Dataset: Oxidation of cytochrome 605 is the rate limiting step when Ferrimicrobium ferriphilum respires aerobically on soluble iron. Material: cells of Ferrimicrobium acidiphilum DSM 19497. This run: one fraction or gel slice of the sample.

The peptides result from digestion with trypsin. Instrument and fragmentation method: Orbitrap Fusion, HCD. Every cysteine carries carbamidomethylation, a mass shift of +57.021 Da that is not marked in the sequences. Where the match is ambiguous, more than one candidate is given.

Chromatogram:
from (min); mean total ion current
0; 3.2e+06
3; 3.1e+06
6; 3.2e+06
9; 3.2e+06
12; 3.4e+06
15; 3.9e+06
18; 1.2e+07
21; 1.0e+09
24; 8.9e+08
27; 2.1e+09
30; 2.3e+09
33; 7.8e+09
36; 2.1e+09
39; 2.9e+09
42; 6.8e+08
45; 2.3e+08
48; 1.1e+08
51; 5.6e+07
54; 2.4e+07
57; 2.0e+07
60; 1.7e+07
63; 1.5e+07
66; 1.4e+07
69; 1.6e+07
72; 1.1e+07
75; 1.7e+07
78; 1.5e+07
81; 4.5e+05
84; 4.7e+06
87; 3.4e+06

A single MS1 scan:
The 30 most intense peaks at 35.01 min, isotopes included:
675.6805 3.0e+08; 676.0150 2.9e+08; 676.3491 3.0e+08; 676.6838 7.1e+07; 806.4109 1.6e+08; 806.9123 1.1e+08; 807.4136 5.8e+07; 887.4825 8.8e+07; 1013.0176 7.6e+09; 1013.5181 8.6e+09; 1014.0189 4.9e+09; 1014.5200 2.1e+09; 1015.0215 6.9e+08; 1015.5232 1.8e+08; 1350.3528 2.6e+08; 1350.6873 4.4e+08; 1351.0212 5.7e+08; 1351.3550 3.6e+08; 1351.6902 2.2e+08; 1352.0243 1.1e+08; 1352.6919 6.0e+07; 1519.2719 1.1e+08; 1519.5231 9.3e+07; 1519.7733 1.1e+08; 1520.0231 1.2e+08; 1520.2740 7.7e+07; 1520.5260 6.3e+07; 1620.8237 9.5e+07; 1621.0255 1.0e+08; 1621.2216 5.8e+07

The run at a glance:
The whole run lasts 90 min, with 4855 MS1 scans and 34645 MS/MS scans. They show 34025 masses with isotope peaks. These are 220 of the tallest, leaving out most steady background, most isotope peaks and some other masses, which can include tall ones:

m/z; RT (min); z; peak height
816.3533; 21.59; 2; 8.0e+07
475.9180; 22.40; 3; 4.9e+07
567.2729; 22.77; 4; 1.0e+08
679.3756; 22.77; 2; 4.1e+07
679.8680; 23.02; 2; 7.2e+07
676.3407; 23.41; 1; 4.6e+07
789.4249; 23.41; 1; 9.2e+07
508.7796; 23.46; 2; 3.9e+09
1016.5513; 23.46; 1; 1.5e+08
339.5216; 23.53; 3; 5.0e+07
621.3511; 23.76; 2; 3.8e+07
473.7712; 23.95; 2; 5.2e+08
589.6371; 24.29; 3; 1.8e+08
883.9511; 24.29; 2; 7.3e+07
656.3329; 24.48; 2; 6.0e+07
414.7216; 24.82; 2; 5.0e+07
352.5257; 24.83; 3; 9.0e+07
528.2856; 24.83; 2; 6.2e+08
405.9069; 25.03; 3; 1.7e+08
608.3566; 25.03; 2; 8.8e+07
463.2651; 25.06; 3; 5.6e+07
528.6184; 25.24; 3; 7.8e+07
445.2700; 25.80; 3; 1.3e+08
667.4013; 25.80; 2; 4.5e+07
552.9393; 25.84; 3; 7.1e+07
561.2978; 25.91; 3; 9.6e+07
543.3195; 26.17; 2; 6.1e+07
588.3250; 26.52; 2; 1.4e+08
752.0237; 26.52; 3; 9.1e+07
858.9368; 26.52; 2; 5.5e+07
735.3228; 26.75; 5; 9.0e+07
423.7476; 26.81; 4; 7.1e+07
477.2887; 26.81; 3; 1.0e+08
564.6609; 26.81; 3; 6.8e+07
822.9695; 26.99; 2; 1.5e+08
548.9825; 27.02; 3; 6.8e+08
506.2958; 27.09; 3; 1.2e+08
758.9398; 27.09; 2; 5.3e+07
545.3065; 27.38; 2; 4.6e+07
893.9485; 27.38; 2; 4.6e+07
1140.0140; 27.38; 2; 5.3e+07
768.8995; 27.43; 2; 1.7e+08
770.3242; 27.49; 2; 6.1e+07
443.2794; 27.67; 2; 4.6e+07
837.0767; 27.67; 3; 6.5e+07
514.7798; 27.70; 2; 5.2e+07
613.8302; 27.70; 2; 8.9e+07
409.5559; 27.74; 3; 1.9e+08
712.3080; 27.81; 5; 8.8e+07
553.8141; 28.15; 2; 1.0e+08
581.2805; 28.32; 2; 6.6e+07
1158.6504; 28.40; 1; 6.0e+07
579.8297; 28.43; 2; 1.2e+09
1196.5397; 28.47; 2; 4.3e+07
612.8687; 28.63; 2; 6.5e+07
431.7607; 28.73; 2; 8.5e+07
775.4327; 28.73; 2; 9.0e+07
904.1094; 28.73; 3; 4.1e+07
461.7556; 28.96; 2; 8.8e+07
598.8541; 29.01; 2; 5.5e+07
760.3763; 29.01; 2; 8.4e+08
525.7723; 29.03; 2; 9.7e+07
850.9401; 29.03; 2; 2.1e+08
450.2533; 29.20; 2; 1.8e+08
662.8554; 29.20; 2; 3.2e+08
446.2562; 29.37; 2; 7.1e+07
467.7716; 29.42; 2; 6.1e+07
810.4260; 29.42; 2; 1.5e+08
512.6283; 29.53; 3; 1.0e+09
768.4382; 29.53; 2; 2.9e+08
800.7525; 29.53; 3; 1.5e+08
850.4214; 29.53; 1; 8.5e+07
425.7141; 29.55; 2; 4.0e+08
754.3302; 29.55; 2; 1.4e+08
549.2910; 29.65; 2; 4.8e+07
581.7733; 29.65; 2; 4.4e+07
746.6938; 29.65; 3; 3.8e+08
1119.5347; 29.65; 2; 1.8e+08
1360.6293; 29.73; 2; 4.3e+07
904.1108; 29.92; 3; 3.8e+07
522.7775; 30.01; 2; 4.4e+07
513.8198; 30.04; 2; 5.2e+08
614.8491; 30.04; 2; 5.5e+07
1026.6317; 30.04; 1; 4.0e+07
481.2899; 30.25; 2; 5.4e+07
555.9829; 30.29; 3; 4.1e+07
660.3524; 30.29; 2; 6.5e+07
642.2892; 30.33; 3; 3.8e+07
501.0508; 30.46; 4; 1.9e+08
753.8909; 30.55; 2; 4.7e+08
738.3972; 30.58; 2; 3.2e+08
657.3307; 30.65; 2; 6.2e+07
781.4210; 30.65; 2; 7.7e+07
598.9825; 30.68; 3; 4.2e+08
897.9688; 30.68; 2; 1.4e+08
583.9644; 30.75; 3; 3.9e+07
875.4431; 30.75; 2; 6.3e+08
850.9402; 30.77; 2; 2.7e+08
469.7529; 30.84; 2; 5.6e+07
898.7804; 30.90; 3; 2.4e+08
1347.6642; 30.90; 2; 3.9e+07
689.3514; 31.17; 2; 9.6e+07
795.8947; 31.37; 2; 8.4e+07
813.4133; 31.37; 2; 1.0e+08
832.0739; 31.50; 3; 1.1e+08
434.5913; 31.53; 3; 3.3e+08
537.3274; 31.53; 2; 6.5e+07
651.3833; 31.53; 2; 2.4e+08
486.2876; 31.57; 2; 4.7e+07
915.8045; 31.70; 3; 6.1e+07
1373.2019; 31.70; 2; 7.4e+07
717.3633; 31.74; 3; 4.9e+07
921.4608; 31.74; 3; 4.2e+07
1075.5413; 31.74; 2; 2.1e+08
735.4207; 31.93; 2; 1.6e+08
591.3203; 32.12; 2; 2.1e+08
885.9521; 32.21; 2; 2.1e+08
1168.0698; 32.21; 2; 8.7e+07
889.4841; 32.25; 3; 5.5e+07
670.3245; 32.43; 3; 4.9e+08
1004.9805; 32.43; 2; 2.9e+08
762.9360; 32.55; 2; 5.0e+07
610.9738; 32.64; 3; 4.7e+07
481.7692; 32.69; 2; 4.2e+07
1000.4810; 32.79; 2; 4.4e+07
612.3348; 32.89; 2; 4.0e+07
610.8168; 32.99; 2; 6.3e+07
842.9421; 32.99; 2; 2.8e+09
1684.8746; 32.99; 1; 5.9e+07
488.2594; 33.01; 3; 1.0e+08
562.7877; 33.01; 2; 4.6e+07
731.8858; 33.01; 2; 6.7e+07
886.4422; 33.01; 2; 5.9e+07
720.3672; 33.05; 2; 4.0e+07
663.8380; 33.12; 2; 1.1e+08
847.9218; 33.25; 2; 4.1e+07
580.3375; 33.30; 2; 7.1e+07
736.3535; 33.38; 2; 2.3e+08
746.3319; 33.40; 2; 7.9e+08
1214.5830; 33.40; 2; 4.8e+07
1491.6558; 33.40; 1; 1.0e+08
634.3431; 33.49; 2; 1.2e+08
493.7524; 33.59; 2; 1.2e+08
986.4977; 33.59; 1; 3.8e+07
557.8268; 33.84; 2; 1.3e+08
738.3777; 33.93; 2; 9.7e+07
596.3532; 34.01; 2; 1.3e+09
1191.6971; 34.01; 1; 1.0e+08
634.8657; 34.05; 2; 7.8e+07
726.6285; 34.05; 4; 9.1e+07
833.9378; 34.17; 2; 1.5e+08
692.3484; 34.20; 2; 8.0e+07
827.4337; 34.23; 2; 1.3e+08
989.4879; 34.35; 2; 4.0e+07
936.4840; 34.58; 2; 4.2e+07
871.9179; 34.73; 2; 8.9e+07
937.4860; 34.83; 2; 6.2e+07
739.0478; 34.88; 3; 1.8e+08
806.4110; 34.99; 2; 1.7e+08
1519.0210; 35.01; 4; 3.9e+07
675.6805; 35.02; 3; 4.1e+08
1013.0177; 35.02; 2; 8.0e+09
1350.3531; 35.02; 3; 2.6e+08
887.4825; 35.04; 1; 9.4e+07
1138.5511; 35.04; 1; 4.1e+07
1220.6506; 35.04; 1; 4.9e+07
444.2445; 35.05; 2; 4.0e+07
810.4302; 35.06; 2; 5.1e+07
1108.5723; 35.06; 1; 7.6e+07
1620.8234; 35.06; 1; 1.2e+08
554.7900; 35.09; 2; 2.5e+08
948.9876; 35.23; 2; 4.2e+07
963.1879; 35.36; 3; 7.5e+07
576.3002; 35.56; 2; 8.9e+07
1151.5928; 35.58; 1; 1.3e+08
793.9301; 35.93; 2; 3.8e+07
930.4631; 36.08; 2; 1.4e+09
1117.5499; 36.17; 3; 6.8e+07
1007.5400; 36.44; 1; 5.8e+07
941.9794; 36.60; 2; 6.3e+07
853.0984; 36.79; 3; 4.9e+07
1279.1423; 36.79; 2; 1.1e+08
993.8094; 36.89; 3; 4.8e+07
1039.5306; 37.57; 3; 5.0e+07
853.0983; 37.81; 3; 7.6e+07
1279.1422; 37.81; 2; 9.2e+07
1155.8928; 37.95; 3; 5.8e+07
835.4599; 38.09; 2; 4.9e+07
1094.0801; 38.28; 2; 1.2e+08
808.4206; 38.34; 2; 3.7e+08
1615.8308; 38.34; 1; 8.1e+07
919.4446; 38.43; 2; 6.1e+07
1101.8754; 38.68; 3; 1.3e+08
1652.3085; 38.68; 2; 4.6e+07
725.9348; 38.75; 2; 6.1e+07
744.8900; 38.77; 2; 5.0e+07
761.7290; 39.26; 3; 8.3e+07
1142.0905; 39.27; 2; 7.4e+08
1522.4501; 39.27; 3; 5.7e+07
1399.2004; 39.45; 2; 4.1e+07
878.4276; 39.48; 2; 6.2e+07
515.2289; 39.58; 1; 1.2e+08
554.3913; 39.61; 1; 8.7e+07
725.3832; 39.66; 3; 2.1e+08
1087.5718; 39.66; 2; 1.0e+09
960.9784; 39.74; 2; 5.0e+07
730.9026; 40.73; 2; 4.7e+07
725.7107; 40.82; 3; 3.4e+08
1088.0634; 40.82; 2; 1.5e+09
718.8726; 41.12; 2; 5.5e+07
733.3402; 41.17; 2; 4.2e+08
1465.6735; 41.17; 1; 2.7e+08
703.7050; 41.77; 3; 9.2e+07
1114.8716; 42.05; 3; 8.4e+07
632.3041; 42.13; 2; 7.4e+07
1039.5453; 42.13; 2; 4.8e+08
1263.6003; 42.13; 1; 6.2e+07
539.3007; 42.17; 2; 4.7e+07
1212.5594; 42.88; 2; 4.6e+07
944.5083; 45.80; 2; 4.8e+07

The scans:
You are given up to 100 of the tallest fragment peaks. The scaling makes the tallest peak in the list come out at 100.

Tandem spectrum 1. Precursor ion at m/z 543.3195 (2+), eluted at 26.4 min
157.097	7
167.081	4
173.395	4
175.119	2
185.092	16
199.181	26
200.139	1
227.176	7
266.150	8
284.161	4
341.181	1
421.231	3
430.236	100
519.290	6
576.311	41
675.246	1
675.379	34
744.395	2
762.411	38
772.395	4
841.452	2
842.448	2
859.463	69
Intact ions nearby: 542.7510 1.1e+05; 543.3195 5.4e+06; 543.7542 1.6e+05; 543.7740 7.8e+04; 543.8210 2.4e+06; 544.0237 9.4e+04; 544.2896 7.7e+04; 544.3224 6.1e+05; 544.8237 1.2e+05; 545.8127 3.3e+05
Assignment: LIPSVGGSSIR
Confidence: secure
Runners-up: -
Protein: YGGT family protein (FEAC_15650, A0A0D8FU24)
Matched peaks:
157.097: internal VG
167.081: internal PS-H2O
175.119: y1
185.092: internal PS
199.181: a2
227.176: b2
266.150: internal PSV-H2O
284.161: internal PSV
341.181: internal PSVG
421.231: y9-H2O²⁺
430.236: y9²⁺
519.290: y5
576.311: y6
675.379: y7
744.395: y8-H2O
762.411: y8
841.452: y9-H2O
842.448: y9-H2O isotope
859.463: y9

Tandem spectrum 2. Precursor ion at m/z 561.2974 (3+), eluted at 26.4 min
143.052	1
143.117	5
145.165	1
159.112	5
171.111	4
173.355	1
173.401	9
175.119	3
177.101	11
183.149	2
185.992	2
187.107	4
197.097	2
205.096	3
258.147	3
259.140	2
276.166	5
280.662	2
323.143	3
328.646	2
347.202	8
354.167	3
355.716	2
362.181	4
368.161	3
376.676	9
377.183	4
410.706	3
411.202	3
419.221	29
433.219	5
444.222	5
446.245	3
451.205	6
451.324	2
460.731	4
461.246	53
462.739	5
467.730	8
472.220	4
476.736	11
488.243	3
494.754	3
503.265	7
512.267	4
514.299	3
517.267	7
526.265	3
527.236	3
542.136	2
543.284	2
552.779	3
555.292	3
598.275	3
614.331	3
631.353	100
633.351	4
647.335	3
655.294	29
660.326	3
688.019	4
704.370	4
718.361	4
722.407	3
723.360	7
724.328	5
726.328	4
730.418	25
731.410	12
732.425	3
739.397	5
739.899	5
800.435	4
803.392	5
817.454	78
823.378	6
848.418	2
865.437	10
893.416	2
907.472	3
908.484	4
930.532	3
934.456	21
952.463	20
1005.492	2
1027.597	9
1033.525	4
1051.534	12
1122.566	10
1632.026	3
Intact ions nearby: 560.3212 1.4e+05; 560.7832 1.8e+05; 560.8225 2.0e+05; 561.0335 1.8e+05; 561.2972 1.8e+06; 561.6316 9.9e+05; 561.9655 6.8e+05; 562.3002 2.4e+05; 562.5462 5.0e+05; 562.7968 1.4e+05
Assignment: GFANHQPLSVAVNATR
Confidence: secure
Runners-up: -
Protein: Transport permease protein (drrB, A0A0D8FX84)
Matched peaks:
143.117: internal VA-CO
159.112: internal SV-CO
171.111: internal VA
175.119: y1
177.101: a2
187.107: internal SV
205.096: b2
258.147: internal SVA
259.140: y2-NH3
276.166: y2
280.662: y5²⁺
347.202: y3
368.161: b7-NH3²⁺
376.676: b7²⁺
433.219: b8²⁺
444.222: y4-NH3
451.205: internal ANHQ
461.246: y4
467.730: b9-H2O²⁺
476.736: b9²⁺
514.299: y10²⁺
517.267: b10-H2O²⁺
526.265: b10²⁺
527.236: b5
543.284: y5-NH3
552.779: b11-H2O²⁺
555.292: p-H2O³⁺
614.331: y6-NH3
631.353: y6
655.294: b6
730.418: y7
739.397: y14²⁺
739.899: y14²⁺ isotope
800.435: y8-NH3
817.454: y8
865.437: b8
930.532: y9
934.456: b9-H2O
952.463: b9
1027.597: y10
1033.525: b10-H2O
1051.534: b10
1122.566: b11

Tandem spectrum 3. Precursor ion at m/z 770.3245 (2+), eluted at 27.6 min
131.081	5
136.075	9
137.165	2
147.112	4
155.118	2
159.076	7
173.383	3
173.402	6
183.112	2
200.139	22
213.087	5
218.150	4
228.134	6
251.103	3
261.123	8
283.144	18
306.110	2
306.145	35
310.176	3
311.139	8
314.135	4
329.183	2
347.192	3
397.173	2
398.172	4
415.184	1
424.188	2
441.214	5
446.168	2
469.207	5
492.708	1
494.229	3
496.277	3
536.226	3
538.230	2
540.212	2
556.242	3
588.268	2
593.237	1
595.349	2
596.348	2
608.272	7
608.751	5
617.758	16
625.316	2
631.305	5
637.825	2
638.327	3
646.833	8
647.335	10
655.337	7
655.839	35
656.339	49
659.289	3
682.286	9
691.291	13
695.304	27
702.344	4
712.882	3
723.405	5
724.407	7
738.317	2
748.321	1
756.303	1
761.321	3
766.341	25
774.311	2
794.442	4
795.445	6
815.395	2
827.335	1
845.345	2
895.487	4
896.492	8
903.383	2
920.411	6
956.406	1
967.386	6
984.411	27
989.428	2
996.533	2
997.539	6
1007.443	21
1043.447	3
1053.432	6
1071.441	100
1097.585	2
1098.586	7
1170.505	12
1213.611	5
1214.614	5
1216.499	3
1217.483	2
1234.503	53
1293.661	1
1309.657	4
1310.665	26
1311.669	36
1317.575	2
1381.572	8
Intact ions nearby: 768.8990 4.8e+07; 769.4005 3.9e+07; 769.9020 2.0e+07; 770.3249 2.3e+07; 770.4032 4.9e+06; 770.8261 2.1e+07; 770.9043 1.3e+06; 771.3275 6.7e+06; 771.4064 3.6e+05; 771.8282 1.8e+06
Assignment: SAFYSW[Dioxidation]ASNM[Oxidation]EAK
Confidence: probable
Runners-up: -
Protein: cytochrome-c oxidase (ctaC2, A0A0D8FR91)
Matched peaks:
131.081: a2
136.075: Imm-Y
147.112: y1
159.076: b2
200.139: y2-H2O
218.150: y2
251.103: internal YS
283.144: internal FY-CO
306.110: internal SW[Dioxidation]
306.145: b3
311.139: internal FY
329.183: y3-H2O
347.192: y3
398.172: internal FYS
441.214: a4
469.207: b4
492.708: y8²⁺
494.229: y4
536.226: y9²⁺
538.230: b5-H2O
540.212: internal YSW[Dioxidation]A
556.242: b5
608.272: y5
608.751: y10-H2O²⁺
617.758: y10²⁺
631.305: y6-CH4SO
659.289: y11-CH4SO²⁺
682.286: y11-H2O²⁺
691.291: y11²⁺
695.304: y6
702.344: y7-CH4SO
748.321: y7-H2O
756.303: b6-H2O
761.321: p-H2O²⁺
766.341: y7
774.311: b6
827.335: b7-H2O
845.345: b7
920.411: y8-CH4SO
967.386: y8-NH3
984.411: y8
1007.443: y9-CH4SO
1053.432: y9-H2O
1071.441: y9
1170.505: y10-CH4SO
1216.499: y10-H2O
1217.483: y10-NH3
1234.503: y10
1317.575: y11-CH4SO
1381.572: y11

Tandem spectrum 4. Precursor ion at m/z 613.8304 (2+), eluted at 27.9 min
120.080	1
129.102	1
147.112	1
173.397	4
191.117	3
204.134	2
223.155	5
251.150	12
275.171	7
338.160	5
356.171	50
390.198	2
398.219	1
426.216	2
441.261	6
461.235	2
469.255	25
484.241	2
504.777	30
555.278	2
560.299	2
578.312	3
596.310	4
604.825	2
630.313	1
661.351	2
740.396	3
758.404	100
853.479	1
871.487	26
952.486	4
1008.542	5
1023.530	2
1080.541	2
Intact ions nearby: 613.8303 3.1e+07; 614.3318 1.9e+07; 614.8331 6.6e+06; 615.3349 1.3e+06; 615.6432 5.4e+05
Assignment: AFHLPTVADAGK
Confidence: secure
Runners-up: -
Protein: Uncharacterized protein (FEAC_09450, A0A0D8FVC6)
Matched peaks:
120.080: Imm-F
129.102: y1-H2O
147.112: y1
191.117: a2
204.134: y2
223.155: internal HL-CO
251.150: internal HL
275.171: y3
338.160: b3-H2O
356.171: b3
390.198: y4
398.219: internal FHL
441.261: a4
461.235: y5
469.255: b4
484.241: internal PTVAD
504.777: y10²⁺
555.278: internal PTVADA
560.299: y6
578.312: y11²⁺
604.825: p-H2O²⁺
661.351: y7
740.396: y8-H2O
758.404: y8
853.479: y9-H2O
871.487: y9
952.486: b9
1008.542: y10
1023.530: b10
1080.541: b11

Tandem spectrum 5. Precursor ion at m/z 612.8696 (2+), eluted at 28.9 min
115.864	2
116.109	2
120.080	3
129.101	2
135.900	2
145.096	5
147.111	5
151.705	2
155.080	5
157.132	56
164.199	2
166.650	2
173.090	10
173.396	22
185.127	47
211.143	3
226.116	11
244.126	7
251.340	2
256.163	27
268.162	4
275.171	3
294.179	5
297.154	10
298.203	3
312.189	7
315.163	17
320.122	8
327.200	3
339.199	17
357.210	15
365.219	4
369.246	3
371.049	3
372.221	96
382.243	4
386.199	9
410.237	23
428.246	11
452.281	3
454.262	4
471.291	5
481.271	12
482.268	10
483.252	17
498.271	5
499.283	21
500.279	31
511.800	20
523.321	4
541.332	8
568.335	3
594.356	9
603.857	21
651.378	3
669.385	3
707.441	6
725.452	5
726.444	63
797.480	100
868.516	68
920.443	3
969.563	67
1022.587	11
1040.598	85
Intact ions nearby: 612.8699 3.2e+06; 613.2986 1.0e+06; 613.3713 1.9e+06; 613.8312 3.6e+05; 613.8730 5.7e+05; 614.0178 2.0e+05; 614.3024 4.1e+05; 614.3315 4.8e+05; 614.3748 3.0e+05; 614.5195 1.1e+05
Assignment: AIATAALLQPGAK
Confidence: secure
Runners-up: -
Protein: Regulator of SigK (FEAC_06470, A0A0D8FW66)
Matched peaks:
129.101: y1-H2O
145.096: internal AT-CO
147.111: y1
155.080: internal PG
157.132: a2
173.090: internal AT
185.127: b2
226.116: internal QP
244.126: internal ATA
256.163: b3
275.171: y3
315.163: internal ATAA
339.199: b4-H2O
357.210: b4
369.246: internal AALL
372.221: y4
410.237: b5-H2O
428.246: b5
452.281: internal LLQP
471.291: a6
481.271: b6-H2O
483.252: y5-NH3
499.283: b6
500.279: y5
511.800: y11-H2O²⁺
568.335: y12-H2O²⁺
594.356: b7-H2O
603.857: p-H2O²⁺
707.441: b8-H2O
725.452: b8
726.444: y7
797.480: y8
868.516: y9
969.563: y10
1022.587: y11-H2O
1040.598: y11

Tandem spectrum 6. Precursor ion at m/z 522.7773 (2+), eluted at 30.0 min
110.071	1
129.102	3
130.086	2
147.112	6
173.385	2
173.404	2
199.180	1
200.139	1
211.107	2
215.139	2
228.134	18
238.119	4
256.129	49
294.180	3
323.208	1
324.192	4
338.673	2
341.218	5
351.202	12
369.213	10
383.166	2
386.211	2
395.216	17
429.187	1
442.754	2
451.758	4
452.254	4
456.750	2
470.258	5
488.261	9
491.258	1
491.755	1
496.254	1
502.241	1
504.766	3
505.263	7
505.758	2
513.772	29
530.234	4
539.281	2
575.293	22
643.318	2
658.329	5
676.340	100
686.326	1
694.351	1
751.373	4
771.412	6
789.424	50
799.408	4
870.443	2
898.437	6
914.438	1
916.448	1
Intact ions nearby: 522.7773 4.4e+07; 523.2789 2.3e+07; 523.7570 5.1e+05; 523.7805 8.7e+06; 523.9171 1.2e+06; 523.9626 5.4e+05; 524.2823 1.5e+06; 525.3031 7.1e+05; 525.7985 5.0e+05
Assignment: [Formyl]-NLLTSHGFK
Confidence: probable
Runners-up: -
Protein: Periplasmic oligopeptide-binding protein (oppA, A0A0D8FXN5)
Matched peaks:
110.071: Imm-H
129.102: y1-H2O
130.086: y1-NH3
147.112: y1
215.139: internal LT
228.134: a2
238.119: b2-H2O
256.129: b2
294.180: y2
338.673: y6²⁺
341.218: a3
351.202: y3
369.213: b3
383.166: internal TSHG
386.211: y7-H2O²⁺
395.216: y7²⁺
429.187: internal SHGF
442.754: y8-H2O²⁺
451.758: y8²⁺
452.254: b4-H2O
470.258: b4
488.261: y4
513.772: p-H2O²⁺
539.281: b5-H2O
575.293: y5
658.329: y6-H2O
676.340: y6
694.351: b6
751.373: b7
771.412: y7-H2O
789.424: y7
870.443: a8
898.437: b8

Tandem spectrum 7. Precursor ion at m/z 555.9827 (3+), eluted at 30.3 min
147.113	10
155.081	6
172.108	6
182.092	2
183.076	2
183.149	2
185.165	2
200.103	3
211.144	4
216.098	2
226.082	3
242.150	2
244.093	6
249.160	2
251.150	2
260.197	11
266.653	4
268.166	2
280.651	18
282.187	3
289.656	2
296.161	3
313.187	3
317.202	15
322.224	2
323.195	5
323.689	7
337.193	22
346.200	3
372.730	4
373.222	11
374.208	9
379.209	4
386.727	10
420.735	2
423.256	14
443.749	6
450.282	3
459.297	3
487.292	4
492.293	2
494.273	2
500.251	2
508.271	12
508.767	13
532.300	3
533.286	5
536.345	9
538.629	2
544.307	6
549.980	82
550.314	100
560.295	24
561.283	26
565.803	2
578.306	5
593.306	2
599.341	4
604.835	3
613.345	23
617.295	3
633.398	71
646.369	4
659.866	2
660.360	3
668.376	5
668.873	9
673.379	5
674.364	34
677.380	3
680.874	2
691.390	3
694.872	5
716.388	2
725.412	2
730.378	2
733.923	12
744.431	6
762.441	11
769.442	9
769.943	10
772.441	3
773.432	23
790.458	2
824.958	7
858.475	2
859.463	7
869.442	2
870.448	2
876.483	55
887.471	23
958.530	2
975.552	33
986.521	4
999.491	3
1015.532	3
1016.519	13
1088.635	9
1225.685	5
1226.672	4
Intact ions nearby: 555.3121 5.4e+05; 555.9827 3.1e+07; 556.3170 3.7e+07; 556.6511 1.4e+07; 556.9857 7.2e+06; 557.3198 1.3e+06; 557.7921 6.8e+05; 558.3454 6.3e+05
Assignment: QALQHLVNEPLYLK
Confidence: secure
Runners-up: -
Protein: Bacterial extracellular solute-binding protein (FEAC_15970, A0A0D8FTR0)
Matched peaks:
147.113: y1
172.108: a2
182.092: b2-H2O
183.076: b2-NH3
183.149: internal PL-CO
200.103: b2
211.144: internal PL
216.098: internal NE-CO
226.082: internal NE-H2O
242.150: internal LQ
244.093: internal NE
251.150: internal HL
260.197: y2
280.651: b5-H2O²⁺
289.656: b5²⁺
296.161: b3-NH3
313.187: b3
317.202: y5²⁺
337.193: b6-H2O²⁺
346.200: b6²⁺
374.208: internal PLY
379.209: internal LQH
386.727: b7-H2O²⁺
423.256: y3
443.749: b8-H2O²⁺
487.292: internal PLYL
492.293: internal LQHL
508.271: b9-H2O²⁺
508.767: b9-NH3²⁺
536.345: y4
549.980: p-H2O³⁺
550.314: a5
560.295: b5-H2O
561.283: b5-NH3
565.803: b10²⁺
578.306: b5
604.835: y10-NH3²⁺
613.345: y10²⁺
633.398: y5
668.376: y11-H2O²⁺
668.873: y11-NH3²⁺
673.379: b6-H2O
674.364: b6-NH3
677.380: y11²⁺
691.390: b6
694.872: b12-H2O²⁺
725.412: y12-NH3²⁺
733.923: y12²⁺
744.431: y6-H2O
762.441: y6
769.442: y13²⁺
769.943: y13²⁺ isotope
772.441: b7-H2O
773.432: b7-NH3
790.458: b7
858.475: y7-H2O
859.463: y7-NH3
876.483: y7
887.471: b8-NH3
958.530: y8-NH3
975.552: y8
1015.532: b9-H2O
1016.519: b9-NH3
1088.635: y9
1225.685: y10

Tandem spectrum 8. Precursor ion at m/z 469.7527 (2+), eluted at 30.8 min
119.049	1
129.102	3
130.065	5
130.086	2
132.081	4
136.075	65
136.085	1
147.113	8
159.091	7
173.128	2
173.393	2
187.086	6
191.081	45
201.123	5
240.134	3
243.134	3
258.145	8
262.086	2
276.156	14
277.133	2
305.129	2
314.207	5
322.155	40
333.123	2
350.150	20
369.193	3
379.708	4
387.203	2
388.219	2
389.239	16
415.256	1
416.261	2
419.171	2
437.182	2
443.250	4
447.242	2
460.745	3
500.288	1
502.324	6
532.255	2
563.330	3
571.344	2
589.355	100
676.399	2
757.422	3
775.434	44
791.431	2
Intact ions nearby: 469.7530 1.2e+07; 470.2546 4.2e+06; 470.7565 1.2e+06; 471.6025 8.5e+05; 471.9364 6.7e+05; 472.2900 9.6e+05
Assignment: YWSIIEK
Confidence: secure
Runners-up: -
Protein: Acetate--CoA ligase (acsA2, A0A0D8FRT3)
Matched peaks:
129.102: y1-H2O
130.086: y1-NH3
136.075: Imm-Y
147.113: y1
159.091: Imm-W
173.128: internal SI-CO
201.123: internal SI
243.134: internal IE
258.145: y2-H2O
276.156: y2
314.207: internal SII
322.155: a2
350.150: b2
369.193: internal WSI-H2O
379.708: y6-NH3²⁺
387.203: internal WSI
388.219: y6²⁺
389.239: y3
419.171: b3-H2O
437.182: b3
443.250: internal SIIE
460.745: p-H2O²⁺
500.288: internal WSII
502.324: y4
532.255: b4-H2O
571.344: y5-H2O
589.355: y5
757.422: y6-H2O
775.434: y6

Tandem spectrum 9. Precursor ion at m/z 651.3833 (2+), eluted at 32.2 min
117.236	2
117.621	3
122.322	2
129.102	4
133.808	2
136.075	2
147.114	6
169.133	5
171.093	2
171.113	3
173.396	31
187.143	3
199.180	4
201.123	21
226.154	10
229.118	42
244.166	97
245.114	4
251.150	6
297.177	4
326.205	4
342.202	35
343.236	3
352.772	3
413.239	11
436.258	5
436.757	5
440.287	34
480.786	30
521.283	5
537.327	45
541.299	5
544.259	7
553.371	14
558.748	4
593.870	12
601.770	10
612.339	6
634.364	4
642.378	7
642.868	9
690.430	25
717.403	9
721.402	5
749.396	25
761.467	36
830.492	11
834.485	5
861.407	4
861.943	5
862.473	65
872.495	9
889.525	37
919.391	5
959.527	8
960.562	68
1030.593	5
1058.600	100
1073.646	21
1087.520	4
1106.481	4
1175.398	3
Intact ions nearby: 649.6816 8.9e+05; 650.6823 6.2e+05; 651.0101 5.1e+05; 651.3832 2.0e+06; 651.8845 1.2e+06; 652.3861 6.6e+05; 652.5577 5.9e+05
Assignment: DLLAQAHLPVPK
Confidence: secure
Runners-up: -
Protein: Putative ABC transporter-binding protein (FEAC_27220, A0A0D8FQH5)
Matched peaks:
129.102: y1-H2O
147.114: y1
201.123: a2
226.154: y2-H2O
229.118: b2
244.166: y2
251.150: internal HL
326.205: y3-NH3
342.202: b3
343.236: y3
413.239: b4
436.757: y8-NH3²⁺
440.287: y4
480.786: y9²⁺
537.327: y10²⁺
541.299: b5
553.371: y5
593.870: y11²⁺
612.339: b6
642.378: p-H2O²⁺
642.868: p-NH3²⁺
690.430: y6
721.402: a7
749.396: b7
761.467: y7
834.485: a8
862.473: b8
872.495: y8-NH3
889.525: y8
959.527: b9
960.562: y9
1058.600: b10
1073.646: y10

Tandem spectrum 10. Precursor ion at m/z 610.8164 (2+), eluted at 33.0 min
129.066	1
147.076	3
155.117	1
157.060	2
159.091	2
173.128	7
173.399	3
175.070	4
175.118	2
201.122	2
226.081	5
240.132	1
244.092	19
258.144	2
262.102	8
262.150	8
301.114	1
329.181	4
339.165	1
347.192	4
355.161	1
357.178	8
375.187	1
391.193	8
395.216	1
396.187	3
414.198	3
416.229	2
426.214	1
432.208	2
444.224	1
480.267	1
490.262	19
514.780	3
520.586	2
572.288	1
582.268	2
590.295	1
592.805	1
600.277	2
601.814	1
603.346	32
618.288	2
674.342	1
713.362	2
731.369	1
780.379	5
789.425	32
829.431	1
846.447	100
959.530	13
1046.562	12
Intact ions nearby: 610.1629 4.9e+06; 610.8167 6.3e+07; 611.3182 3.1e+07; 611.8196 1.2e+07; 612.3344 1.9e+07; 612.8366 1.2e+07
Assignment: SSSIGWLVESR
Confidence: secure
Runners-up: -
Protein: Undecaprenyl-diphosphatase BcrC (bcrC, A0A0D8FUM3)
Matched peaks:
147.076: a2
157.060: b2-H2O
159.091: Imm-W
173.128: internal SI-CO
175.070: b2
175.118: y1
201.122: internal SI
240.132: internal SIG-H2O
244.092: b3-H2O
258.144: internal SIG
262.102: b3
262.150: y2
347.192: a4
357.178: b4-H2O
375.187: b4
391.193: y3
395.216: y6²⁺
414.198: b5-H2O
432.208: b5
444.224: internal SIGW
480.267: y8²⁺
490.262: y4
514.780: y9-H2O²⁺
590.295: a6
600.277: b6-H2O
601.814: p-H2O²⁺
603.346: y5
618.288: b6
713.362: b7-H2O
731.369: b7
789.425: y6
846.447: y7
959.530: y8
1046.562: y9

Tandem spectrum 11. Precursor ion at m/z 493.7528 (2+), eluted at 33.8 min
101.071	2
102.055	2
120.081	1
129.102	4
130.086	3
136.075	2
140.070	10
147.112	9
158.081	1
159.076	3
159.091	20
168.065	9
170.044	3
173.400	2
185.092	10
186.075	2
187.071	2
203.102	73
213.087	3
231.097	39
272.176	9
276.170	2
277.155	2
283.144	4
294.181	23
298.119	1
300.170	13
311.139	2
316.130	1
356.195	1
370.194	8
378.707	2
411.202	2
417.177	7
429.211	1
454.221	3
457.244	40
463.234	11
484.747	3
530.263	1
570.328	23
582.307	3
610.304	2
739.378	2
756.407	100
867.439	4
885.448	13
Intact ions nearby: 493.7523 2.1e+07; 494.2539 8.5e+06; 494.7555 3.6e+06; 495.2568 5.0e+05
Assignment: TEWIYFK
Confidence: secure
Runners-up: -
Protein: Lipoprotein (FEAC_11280, A0A0D8FV87)
Matched peaks:
102.055: Imm-E
120.081: Imm-F
129.102: y1-H2O
130.086: y1-NH3
136.075: Imm-Y
147.112: y1
159.091: Imm-W
203.102: a2
213.087: b2-H2O
231.097: b2
272.176: internal WI-CO
276.170: y2-H2O
277.155: y2-NH3
283.144: internal YF-CO
294.181: y2
298.119: internal EW-H2O
300.170: internal WI
311.139: internal YF
316.130: internal EW
370.194: y5-NH3²⁺
378.707: y5²⁺
411.202: internal EWI-H2O
417.177: b3
429.211: internal EWI
457.244: y3
463.234: internal WIY
484.747: p-H2O²⁺
530.263: b4
570.328: y4
610.304: internal WIYF
739.378: y5-NH3
756.407: y5
867.439: y6-H2O
885.448: y6

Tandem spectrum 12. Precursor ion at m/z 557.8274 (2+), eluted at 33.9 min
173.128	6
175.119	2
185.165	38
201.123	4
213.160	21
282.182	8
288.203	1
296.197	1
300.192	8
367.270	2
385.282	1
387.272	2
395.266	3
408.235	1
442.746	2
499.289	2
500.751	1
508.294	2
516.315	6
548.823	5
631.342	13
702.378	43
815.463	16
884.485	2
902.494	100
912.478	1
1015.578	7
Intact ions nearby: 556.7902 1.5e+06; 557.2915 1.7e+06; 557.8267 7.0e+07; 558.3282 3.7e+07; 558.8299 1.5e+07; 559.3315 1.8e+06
Assignment: VLSIADEVLR
Confidence: secure
Runners-up: -
Protein: Small ribosomal subunit protein bS6 (rpsF, A0A0D8FV68)
Matched peaks:
173.128: internal LS-CO
175.119: y1
185.165: a2
201.123: internal LS
213.160: b2
282.182: b3-H2O
288.203: y2
300.192: b3
387.272: y3
395.266: b4-H2O
408.235: y7²⁺
442.746: y8-H2O²⁺
499.289: y4-NH3
508.294: y9²⁺
516.315: y4
548.823: p-H2O²⁺
631.342: y5
702.378: y6
815.463: y7
884.485: y8-H2O
902.494: y8
1015.578: y9

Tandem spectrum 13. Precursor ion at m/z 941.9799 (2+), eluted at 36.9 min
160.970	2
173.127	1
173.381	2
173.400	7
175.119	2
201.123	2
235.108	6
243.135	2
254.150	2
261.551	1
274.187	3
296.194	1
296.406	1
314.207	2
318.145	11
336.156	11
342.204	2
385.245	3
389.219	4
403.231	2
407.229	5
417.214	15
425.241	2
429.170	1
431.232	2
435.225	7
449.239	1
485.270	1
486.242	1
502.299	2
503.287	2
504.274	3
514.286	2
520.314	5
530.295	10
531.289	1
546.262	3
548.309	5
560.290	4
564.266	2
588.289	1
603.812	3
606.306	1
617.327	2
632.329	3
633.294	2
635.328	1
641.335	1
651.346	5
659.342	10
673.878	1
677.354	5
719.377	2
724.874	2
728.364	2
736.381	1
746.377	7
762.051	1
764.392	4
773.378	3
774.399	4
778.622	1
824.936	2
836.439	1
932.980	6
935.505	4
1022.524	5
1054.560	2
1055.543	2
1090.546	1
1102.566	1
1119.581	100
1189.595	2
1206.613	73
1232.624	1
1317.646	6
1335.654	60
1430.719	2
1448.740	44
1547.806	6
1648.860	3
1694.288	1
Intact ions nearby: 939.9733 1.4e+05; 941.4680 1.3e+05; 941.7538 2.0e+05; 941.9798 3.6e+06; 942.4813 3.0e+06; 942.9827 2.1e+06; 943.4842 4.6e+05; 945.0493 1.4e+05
Assignment: YATVLESPSGNLFTEVR
Confidence: secure
Runners-up: -
Protein: Lipoprotein LpqB (FEAC_19450, A0A0D8FST7)
Matched peaks:
173.127: internal TV-CO
175.119: y1
201.123: internal TV
235.108: b2
243.135: internal LE
274.187: y2
314.207: internal TVL
318.145: b3-H2O
336.156: b3
342.204: internal VLE
385.245: internal ATVL
403.231: y3
407.229: a4
417.214: b4-H2O
435.225: b4
504.274: y4
520.314: a5
530.295: b5-H2O
548.309: b5
560.290: y10²⁺
603.812: y11²⁺
651.346: y5
659.342: b6-H2O
677.354: b6
724.874: y13²⁺
746.377: b7-H2O
764.392: b7
774.399: y14²⁺
824.936: y15²⁺
932.980: p-H2O²⁺
935.505: y8
1022.524: y9
1102.566: y10-NH3
1119.581: y10
1189.595: y11-NH3
1206.613: y11
1232.624: b12
1317.646: y12-H2O
1335.654: y12
1430.719: y13-H2O
1448.740: y13
1547.806: y14
1648.860: y15

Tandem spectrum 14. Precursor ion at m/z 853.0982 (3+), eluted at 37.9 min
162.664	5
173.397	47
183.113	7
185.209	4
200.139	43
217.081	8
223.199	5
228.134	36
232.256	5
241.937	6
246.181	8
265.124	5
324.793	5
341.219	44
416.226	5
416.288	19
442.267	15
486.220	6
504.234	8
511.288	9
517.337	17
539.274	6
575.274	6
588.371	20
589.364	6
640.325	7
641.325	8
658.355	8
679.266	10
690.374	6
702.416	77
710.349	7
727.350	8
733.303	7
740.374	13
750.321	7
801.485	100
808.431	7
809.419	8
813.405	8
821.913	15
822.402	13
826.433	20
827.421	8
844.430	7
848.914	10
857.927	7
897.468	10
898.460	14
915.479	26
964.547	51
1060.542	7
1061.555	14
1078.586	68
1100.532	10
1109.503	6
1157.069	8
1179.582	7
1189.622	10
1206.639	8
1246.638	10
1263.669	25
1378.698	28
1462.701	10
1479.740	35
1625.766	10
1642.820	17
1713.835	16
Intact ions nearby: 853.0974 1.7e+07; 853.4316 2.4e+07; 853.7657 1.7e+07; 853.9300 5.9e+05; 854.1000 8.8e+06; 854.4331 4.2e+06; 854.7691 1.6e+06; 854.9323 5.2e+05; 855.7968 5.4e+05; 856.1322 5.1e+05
Assignment: NLLTSESVAYTN[Deamidated]GQNYVNATGLVK
Confidence: secure
Runners-up: -
Protein: Type II secretion system protein G (epsG, A0A0D8FU61)
Matched peaks:
200.139: a2
217.081: internal SE
228.134: b2
246.181: y2
341.219: b3
416.288: y4
442.267: b4
511.288: b5-H2O
517.337: y5
588.371: y6
640.325: b6-H2O
641.325: b6-NH3
702.416: y7
727.350: b7-H2O
740.374: y14²⁺
801.485: y8
813.405: y15-NH3²⁺
821.913: y15²⁺
826.433: b8-H2O
827.421: b8-NH3
844.430: b8
848.914: y16-NH3²⁺
897.468: b9-H2O
898.460: b9-NH3
915.479: b9
964.547: y9
1060.542: b10-H2O
1061.555: y10-NH3
1078.586: y10
1100.532: y21-NH3²⁺
1157.069: y22-NH3²⁺
1179.582: b11
1189.622: y11-NH3
1206.639: y11
1246.638: y12-NH3
1263.669: y12
1378.698: y13
1462.701: y14-NH3
1479.740: y14
1625.766: y15-NH3
1642.820: y15
1713.835: y16

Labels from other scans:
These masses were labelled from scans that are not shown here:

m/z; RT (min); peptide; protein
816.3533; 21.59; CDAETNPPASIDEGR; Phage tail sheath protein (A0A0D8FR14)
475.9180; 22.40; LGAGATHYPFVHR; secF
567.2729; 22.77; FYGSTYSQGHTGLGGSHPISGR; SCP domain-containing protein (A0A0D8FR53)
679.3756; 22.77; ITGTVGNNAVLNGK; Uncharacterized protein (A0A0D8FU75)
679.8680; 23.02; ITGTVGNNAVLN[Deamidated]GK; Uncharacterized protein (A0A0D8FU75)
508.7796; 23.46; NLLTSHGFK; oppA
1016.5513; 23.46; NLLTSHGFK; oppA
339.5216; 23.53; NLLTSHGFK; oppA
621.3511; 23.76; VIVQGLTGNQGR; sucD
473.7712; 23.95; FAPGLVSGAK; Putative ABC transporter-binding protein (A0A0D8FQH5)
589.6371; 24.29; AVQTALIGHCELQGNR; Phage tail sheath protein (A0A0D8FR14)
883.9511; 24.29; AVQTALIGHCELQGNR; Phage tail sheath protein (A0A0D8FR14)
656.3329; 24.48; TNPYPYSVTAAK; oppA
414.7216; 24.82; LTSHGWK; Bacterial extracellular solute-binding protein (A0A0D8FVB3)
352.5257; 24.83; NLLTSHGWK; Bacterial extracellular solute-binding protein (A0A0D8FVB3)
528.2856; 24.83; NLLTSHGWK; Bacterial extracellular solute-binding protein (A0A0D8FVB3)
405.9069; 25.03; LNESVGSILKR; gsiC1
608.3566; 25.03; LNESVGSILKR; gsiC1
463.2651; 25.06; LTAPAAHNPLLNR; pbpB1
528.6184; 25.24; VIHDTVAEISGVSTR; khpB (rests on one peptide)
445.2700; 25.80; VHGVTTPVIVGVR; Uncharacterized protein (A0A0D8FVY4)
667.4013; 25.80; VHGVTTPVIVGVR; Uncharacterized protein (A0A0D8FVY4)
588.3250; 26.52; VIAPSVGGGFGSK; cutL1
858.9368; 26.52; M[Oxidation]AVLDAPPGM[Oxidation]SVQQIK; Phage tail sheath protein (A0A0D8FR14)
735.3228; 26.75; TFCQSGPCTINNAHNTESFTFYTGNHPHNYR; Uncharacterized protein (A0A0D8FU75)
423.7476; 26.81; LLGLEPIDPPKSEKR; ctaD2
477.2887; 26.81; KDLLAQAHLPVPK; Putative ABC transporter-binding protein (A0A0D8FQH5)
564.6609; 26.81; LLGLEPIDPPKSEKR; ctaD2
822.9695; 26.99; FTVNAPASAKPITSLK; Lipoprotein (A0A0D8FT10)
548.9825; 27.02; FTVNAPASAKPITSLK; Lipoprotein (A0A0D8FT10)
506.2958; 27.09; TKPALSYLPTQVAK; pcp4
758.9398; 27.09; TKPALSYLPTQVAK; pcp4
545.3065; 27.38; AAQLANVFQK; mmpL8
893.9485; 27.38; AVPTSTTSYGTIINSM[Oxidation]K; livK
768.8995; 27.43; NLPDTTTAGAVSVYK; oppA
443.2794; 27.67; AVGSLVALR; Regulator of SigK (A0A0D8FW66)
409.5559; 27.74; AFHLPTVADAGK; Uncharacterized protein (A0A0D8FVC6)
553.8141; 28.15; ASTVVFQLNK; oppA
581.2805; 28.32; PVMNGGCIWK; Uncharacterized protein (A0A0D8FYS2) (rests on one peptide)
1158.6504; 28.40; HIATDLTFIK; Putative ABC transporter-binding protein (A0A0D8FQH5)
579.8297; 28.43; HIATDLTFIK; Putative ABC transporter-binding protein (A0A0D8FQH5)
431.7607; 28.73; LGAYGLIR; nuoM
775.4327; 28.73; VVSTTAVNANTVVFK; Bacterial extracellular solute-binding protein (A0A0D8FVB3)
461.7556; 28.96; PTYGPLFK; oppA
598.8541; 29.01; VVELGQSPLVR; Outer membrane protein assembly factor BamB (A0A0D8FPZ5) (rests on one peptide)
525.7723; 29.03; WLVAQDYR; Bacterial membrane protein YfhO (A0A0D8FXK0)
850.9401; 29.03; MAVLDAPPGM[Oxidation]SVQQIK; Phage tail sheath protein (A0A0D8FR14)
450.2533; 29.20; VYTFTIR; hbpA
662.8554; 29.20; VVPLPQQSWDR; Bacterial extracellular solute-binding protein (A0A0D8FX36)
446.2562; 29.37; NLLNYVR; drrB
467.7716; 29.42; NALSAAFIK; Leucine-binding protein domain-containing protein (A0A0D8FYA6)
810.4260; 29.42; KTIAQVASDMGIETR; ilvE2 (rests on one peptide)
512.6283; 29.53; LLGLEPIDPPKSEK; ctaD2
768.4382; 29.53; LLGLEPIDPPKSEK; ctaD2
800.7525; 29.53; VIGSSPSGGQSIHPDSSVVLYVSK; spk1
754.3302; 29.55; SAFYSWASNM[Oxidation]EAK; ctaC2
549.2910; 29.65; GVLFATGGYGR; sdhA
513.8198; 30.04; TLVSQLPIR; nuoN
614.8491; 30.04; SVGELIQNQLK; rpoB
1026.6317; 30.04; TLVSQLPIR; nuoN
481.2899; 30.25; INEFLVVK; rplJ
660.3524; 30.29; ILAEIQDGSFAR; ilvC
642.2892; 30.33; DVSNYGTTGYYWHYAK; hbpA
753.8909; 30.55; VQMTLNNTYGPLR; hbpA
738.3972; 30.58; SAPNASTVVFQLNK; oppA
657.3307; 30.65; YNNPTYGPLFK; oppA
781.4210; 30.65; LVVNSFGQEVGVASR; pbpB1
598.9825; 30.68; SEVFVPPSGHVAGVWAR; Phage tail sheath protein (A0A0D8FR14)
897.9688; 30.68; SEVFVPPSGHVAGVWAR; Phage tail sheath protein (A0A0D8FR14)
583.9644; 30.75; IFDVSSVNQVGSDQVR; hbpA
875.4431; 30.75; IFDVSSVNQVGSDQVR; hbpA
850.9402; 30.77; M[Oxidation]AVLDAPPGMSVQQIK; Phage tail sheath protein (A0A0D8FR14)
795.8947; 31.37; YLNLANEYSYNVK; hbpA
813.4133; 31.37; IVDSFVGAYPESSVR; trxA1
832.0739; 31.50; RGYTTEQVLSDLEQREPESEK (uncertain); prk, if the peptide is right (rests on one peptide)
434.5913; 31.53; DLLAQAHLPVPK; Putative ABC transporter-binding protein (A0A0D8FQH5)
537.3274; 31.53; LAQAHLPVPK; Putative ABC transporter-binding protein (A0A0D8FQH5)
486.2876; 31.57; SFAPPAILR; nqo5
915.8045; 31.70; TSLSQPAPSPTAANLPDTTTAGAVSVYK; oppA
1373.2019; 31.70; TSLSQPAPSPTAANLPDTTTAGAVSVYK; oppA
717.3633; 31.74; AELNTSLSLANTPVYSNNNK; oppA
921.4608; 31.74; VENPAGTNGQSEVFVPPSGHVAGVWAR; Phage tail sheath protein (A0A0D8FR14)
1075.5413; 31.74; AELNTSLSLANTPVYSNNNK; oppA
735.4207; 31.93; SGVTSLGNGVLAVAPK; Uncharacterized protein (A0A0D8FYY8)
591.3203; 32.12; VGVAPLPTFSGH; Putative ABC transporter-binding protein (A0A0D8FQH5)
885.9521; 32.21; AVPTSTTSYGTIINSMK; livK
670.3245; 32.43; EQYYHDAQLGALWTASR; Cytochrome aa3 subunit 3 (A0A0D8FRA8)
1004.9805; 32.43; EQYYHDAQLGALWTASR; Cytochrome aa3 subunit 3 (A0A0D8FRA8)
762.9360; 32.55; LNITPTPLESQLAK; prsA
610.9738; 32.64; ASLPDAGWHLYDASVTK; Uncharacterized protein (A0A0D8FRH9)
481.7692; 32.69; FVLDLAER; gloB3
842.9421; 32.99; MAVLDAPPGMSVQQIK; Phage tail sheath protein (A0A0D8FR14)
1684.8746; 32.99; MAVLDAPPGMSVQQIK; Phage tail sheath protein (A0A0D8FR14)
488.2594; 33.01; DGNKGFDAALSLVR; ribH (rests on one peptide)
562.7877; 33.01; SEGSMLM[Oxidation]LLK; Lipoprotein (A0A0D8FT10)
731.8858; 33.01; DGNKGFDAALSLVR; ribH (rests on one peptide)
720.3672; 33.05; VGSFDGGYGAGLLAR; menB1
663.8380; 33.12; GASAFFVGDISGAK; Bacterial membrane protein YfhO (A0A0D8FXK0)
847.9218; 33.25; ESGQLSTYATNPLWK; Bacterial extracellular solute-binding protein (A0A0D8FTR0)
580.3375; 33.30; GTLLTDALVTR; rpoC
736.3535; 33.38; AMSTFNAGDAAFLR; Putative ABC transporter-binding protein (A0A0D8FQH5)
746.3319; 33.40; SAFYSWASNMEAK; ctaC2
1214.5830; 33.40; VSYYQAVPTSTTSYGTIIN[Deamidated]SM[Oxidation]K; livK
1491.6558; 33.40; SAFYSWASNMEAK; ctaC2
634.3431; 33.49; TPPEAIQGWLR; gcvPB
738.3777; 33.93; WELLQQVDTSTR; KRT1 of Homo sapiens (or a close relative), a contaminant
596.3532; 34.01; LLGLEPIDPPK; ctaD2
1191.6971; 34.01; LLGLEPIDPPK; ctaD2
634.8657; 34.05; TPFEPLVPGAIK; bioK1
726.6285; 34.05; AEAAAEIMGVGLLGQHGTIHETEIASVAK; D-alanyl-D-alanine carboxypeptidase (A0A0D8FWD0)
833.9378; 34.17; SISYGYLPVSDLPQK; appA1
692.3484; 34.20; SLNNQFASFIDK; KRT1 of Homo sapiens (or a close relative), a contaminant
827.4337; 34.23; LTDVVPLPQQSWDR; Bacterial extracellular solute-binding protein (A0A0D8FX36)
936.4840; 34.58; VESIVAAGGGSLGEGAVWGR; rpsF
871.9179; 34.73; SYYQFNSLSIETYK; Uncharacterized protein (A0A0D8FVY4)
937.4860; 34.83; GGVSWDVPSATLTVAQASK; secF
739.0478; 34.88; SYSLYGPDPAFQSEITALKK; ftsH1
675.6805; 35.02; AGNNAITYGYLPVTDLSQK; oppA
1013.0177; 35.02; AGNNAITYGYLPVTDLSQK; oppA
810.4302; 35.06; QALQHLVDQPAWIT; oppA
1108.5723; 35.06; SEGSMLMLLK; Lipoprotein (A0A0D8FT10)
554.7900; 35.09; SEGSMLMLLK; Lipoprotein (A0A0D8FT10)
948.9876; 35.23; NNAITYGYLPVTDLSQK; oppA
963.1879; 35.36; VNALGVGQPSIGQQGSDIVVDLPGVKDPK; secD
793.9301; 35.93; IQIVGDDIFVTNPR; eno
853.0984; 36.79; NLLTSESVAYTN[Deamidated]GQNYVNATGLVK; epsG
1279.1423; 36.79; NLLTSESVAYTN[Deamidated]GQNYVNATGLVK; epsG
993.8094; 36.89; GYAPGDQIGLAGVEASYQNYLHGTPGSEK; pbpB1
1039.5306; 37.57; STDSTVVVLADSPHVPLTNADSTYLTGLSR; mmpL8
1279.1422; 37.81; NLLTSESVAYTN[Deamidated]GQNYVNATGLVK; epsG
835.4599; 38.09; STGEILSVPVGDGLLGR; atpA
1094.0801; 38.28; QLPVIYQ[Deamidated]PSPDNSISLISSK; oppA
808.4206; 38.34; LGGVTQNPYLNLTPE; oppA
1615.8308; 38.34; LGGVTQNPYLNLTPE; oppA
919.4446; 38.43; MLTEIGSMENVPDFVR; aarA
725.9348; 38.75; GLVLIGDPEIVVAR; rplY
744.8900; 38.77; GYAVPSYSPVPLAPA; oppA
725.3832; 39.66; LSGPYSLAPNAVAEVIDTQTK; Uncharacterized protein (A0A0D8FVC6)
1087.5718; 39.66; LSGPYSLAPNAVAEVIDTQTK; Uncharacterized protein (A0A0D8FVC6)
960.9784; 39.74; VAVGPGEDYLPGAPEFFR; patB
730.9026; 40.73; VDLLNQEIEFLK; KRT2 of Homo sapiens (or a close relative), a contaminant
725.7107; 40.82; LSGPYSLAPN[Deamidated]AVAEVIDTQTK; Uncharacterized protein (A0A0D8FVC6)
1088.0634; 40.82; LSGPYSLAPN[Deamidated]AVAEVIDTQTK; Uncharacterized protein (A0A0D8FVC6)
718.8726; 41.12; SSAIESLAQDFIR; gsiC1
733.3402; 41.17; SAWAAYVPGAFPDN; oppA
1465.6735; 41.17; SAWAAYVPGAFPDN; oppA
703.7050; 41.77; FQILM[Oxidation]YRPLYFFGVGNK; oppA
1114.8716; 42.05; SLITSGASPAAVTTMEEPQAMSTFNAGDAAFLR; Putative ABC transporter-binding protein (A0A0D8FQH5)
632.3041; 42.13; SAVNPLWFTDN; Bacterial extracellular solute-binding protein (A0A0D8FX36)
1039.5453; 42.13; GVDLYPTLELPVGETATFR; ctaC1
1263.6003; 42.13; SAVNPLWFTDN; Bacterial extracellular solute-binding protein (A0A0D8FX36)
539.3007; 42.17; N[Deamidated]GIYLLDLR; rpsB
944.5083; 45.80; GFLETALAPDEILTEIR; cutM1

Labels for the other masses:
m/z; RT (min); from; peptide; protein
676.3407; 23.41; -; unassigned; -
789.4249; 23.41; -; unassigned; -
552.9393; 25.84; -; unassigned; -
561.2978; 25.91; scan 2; GFANHQPLSVAVNATR; drrB
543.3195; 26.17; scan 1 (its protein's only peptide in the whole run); LIPSVGGSSIR; YGGT family protein (A0A0D8FU24) (rests on one peptide)
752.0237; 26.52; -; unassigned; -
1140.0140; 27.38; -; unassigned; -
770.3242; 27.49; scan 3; SAFYSW[Dioxidation]ASNM[Oxidation]EAK; ctaC2
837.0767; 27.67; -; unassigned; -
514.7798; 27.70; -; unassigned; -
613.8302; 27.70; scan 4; AFHLPTVADAGK; Uncharacterized protein (A0A0D8FVC6)
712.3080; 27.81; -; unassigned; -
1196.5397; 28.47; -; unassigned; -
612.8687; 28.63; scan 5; AIATAALLQPGAK; Regulator of SigK (A0A0D8FW66)
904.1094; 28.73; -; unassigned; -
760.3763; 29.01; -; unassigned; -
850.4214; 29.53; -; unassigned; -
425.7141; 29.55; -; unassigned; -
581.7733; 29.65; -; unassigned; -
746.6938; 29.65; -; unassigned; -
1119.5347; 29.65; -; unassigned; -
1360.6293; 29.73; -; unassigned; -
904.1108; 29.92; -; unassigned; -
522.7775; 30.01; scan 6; [Formyl]-NLLTSHGFK; oppA
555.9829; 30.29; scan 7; QALQHLVNEPLYLK; Bacterial extracellular solute-binding protein (A0A0D8FTR0)
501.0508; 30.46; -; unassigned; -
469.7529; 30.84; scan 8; YWSIIEK; acsA2
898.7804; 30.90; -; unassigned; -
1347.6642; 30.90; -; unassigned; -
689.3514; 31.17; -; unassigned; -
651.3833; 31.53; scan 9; DLLAQAHLPVPK; Putative ABC transporter-binding protein (A0A0D8FQH5)
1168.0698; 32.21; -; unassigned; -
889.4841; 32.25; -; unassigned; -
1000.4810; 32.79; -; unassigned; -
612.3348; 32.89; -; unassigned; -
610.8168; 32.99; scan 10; SSSIGWLVESR; bcrC
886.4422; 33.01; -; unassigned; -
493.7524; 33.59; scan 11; TEWIYFK; Lipoprotein (A0A0D8FV87)
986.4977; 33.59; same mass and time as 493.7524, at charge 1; TEWIYFK; Lipoprotein (A0A0D8FV87)
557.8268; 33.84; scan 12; VLSIADEVLR; rpsF
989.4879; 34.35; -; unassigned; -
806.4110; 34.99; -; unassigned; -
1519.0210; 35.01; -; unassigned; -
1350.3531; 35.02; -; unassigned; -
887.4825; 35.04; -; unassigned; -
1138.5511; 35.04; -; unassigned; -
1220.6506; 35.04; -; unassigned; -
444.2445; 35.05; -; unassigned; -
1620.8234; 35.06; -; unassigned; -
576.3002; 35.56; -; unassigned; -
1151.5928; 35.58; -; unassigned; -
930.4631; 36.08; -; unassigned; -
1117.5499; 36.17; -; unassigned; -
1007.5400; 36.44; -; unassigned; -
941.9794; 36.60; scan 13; YATVLESPSGNLFTEVR; Lipoprotein LpqB (A0A0D8FST7)
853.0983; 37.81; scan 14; NLLTSESVAYTN[Deamidated]GQNYVNATGLVK; epsG
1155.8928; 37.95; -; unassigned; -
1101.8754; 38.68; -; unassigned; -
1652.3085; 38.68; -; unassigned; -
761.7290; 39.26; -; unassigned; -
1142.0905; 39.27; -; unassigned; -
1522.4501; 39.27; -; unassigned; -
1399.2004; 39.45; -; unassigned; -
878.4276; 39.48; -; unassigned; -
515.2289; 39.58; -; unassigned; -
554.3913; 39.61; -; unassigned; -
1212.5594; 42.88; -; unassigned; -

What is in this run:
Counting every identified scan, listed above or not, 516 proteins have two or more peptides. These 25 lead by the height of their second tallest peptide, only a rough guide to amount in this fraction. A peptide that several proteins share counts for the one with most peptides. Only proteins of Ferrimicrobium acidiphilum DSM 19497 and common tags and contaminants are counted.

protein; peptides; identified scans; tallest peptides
Periplasmic oligopeptide-binding protein (oppA, A0A0D8FXN5); 90; 2412; 8.0e+09 3.9e+09 4.2e+08
Cytochrome c oxidase subunit 1 (ctaD2, A0A0D8FS82); 11; 577; 1.3e+09 1.0e+09 7.1e+07
Putative ABC transporter-binding protein (FEAC_27220, A0A0D8FQH5); 22; 707; 1.2e+09 5.2e+08 3.3e+08
Heme-binding protein A (hbpA, A0A0D8FTQ9); 26; 155; 6.3e+08 4.7e+08 1.8e+08
Phage tail sheath protein (FEAC_28460, A0A0D8FR14); 35; 820; 2.8e+09 4.2e+08 1.8e+08
Lipoprotein (FEAC_17750, A0A0D8FT10); 24; 134; 6.8e+08 2.5e+08 3.1e+07
Uncharacterized protein (FEAC_09450, A0A0D8FVC6); 15; 512; 1.5e+09 1.9e+08 3.7e+07
Bacterial extracellular solute-binding protein (FEAC_02050, A0A0D8FX36); 21; 109; 3.2e+08 1.3e+08 7.4e+07
Bacterial membrane protein YfhO (FEAC_03120, A0A0D8FXK0); 8; 33; 1.1e+08 9.7e+07 1.3e+07
Bacterial extracellular solute-binding protein (FEAC_09250, A0A0D8FVB3); 17; 96; 6.2e+08 9.0e+07 5.0e+07
Uncharacterized protein (FEAC_18960, A0A0D8FVY4); 7; 30; 1.3e+08 8.9e+07 1.7e+07
Keratin, type II cytoskeletal 1 (KRT1, P04264, Homo sapiens), a common contaminant; 11; 49; 9.7e+07 8.0e+07 3.3e+06
Uncharacterized protein (FEAC_24950, A0A0D8FU75); 9; 290; 9.0e+07 7.2e+07 1.8e+07
Transport permease protein (drrB, A0A0D8FX84); 3; 27; 9.6e+07 7.1e+07 0
Penicillin-binding protein PbpB (pbpB1, A0A0D8FXR8); 13; 70; 7.7e+07 5.6e+07 4.8e+07
Glutathione transport system permease protein GsiC (gsiC1, A0A0D8FXV7); 4; 51; 1.7e+08 5.5e+07 2.2e+07
Protein-export membrane protein SecF (secF, A0A0D8FY72); 6; 33; 6.2e+07 4.9e+07 1.6e+07
Leucine-specific-binding protein (livK, A0A0D8FQH3); 27; 135; 2.1e+08 4.8e+07 3.7e+07
Regulator of SigK (FEAC_06470, A0A0D8FW66); 3; 21; 6.5e+07 4.6e+07 2.1e+06
Membrane transport protein mmpL8 (mmpL8, A0A0D8FY34); 6; 20; 5.0e+07 4.6e+07 5.5e+06
Small ribosomal subunit protein bS6 (rpsF, A0A0D8FV68); 3; 25; 1.3e+08 4.2e+07 1.7e+06
Bacterial extracellular solute-binding protein (FEAC_15970, A0A0D8FTR0); 6; 23; 4.1e+07 4.1e+07 4.2e+06
1,4-dihydroxy-2-naphthoyl-CoA synthase (menB1, A0A0D8FU93); 3; 19; 5.1e+07 4.0e+07 6.3e+06
Leucine-binding protein domain-containing protein (FEAC_09740, A0A0D8FYA6); 8; 50; 6.1e+07 3.7e+07 3.6e+07
Glycine--tRNA ligase (glyQS, A0A0D8FUN0); 6; 33; 3.7e+07 3.5e+07 2.5e+07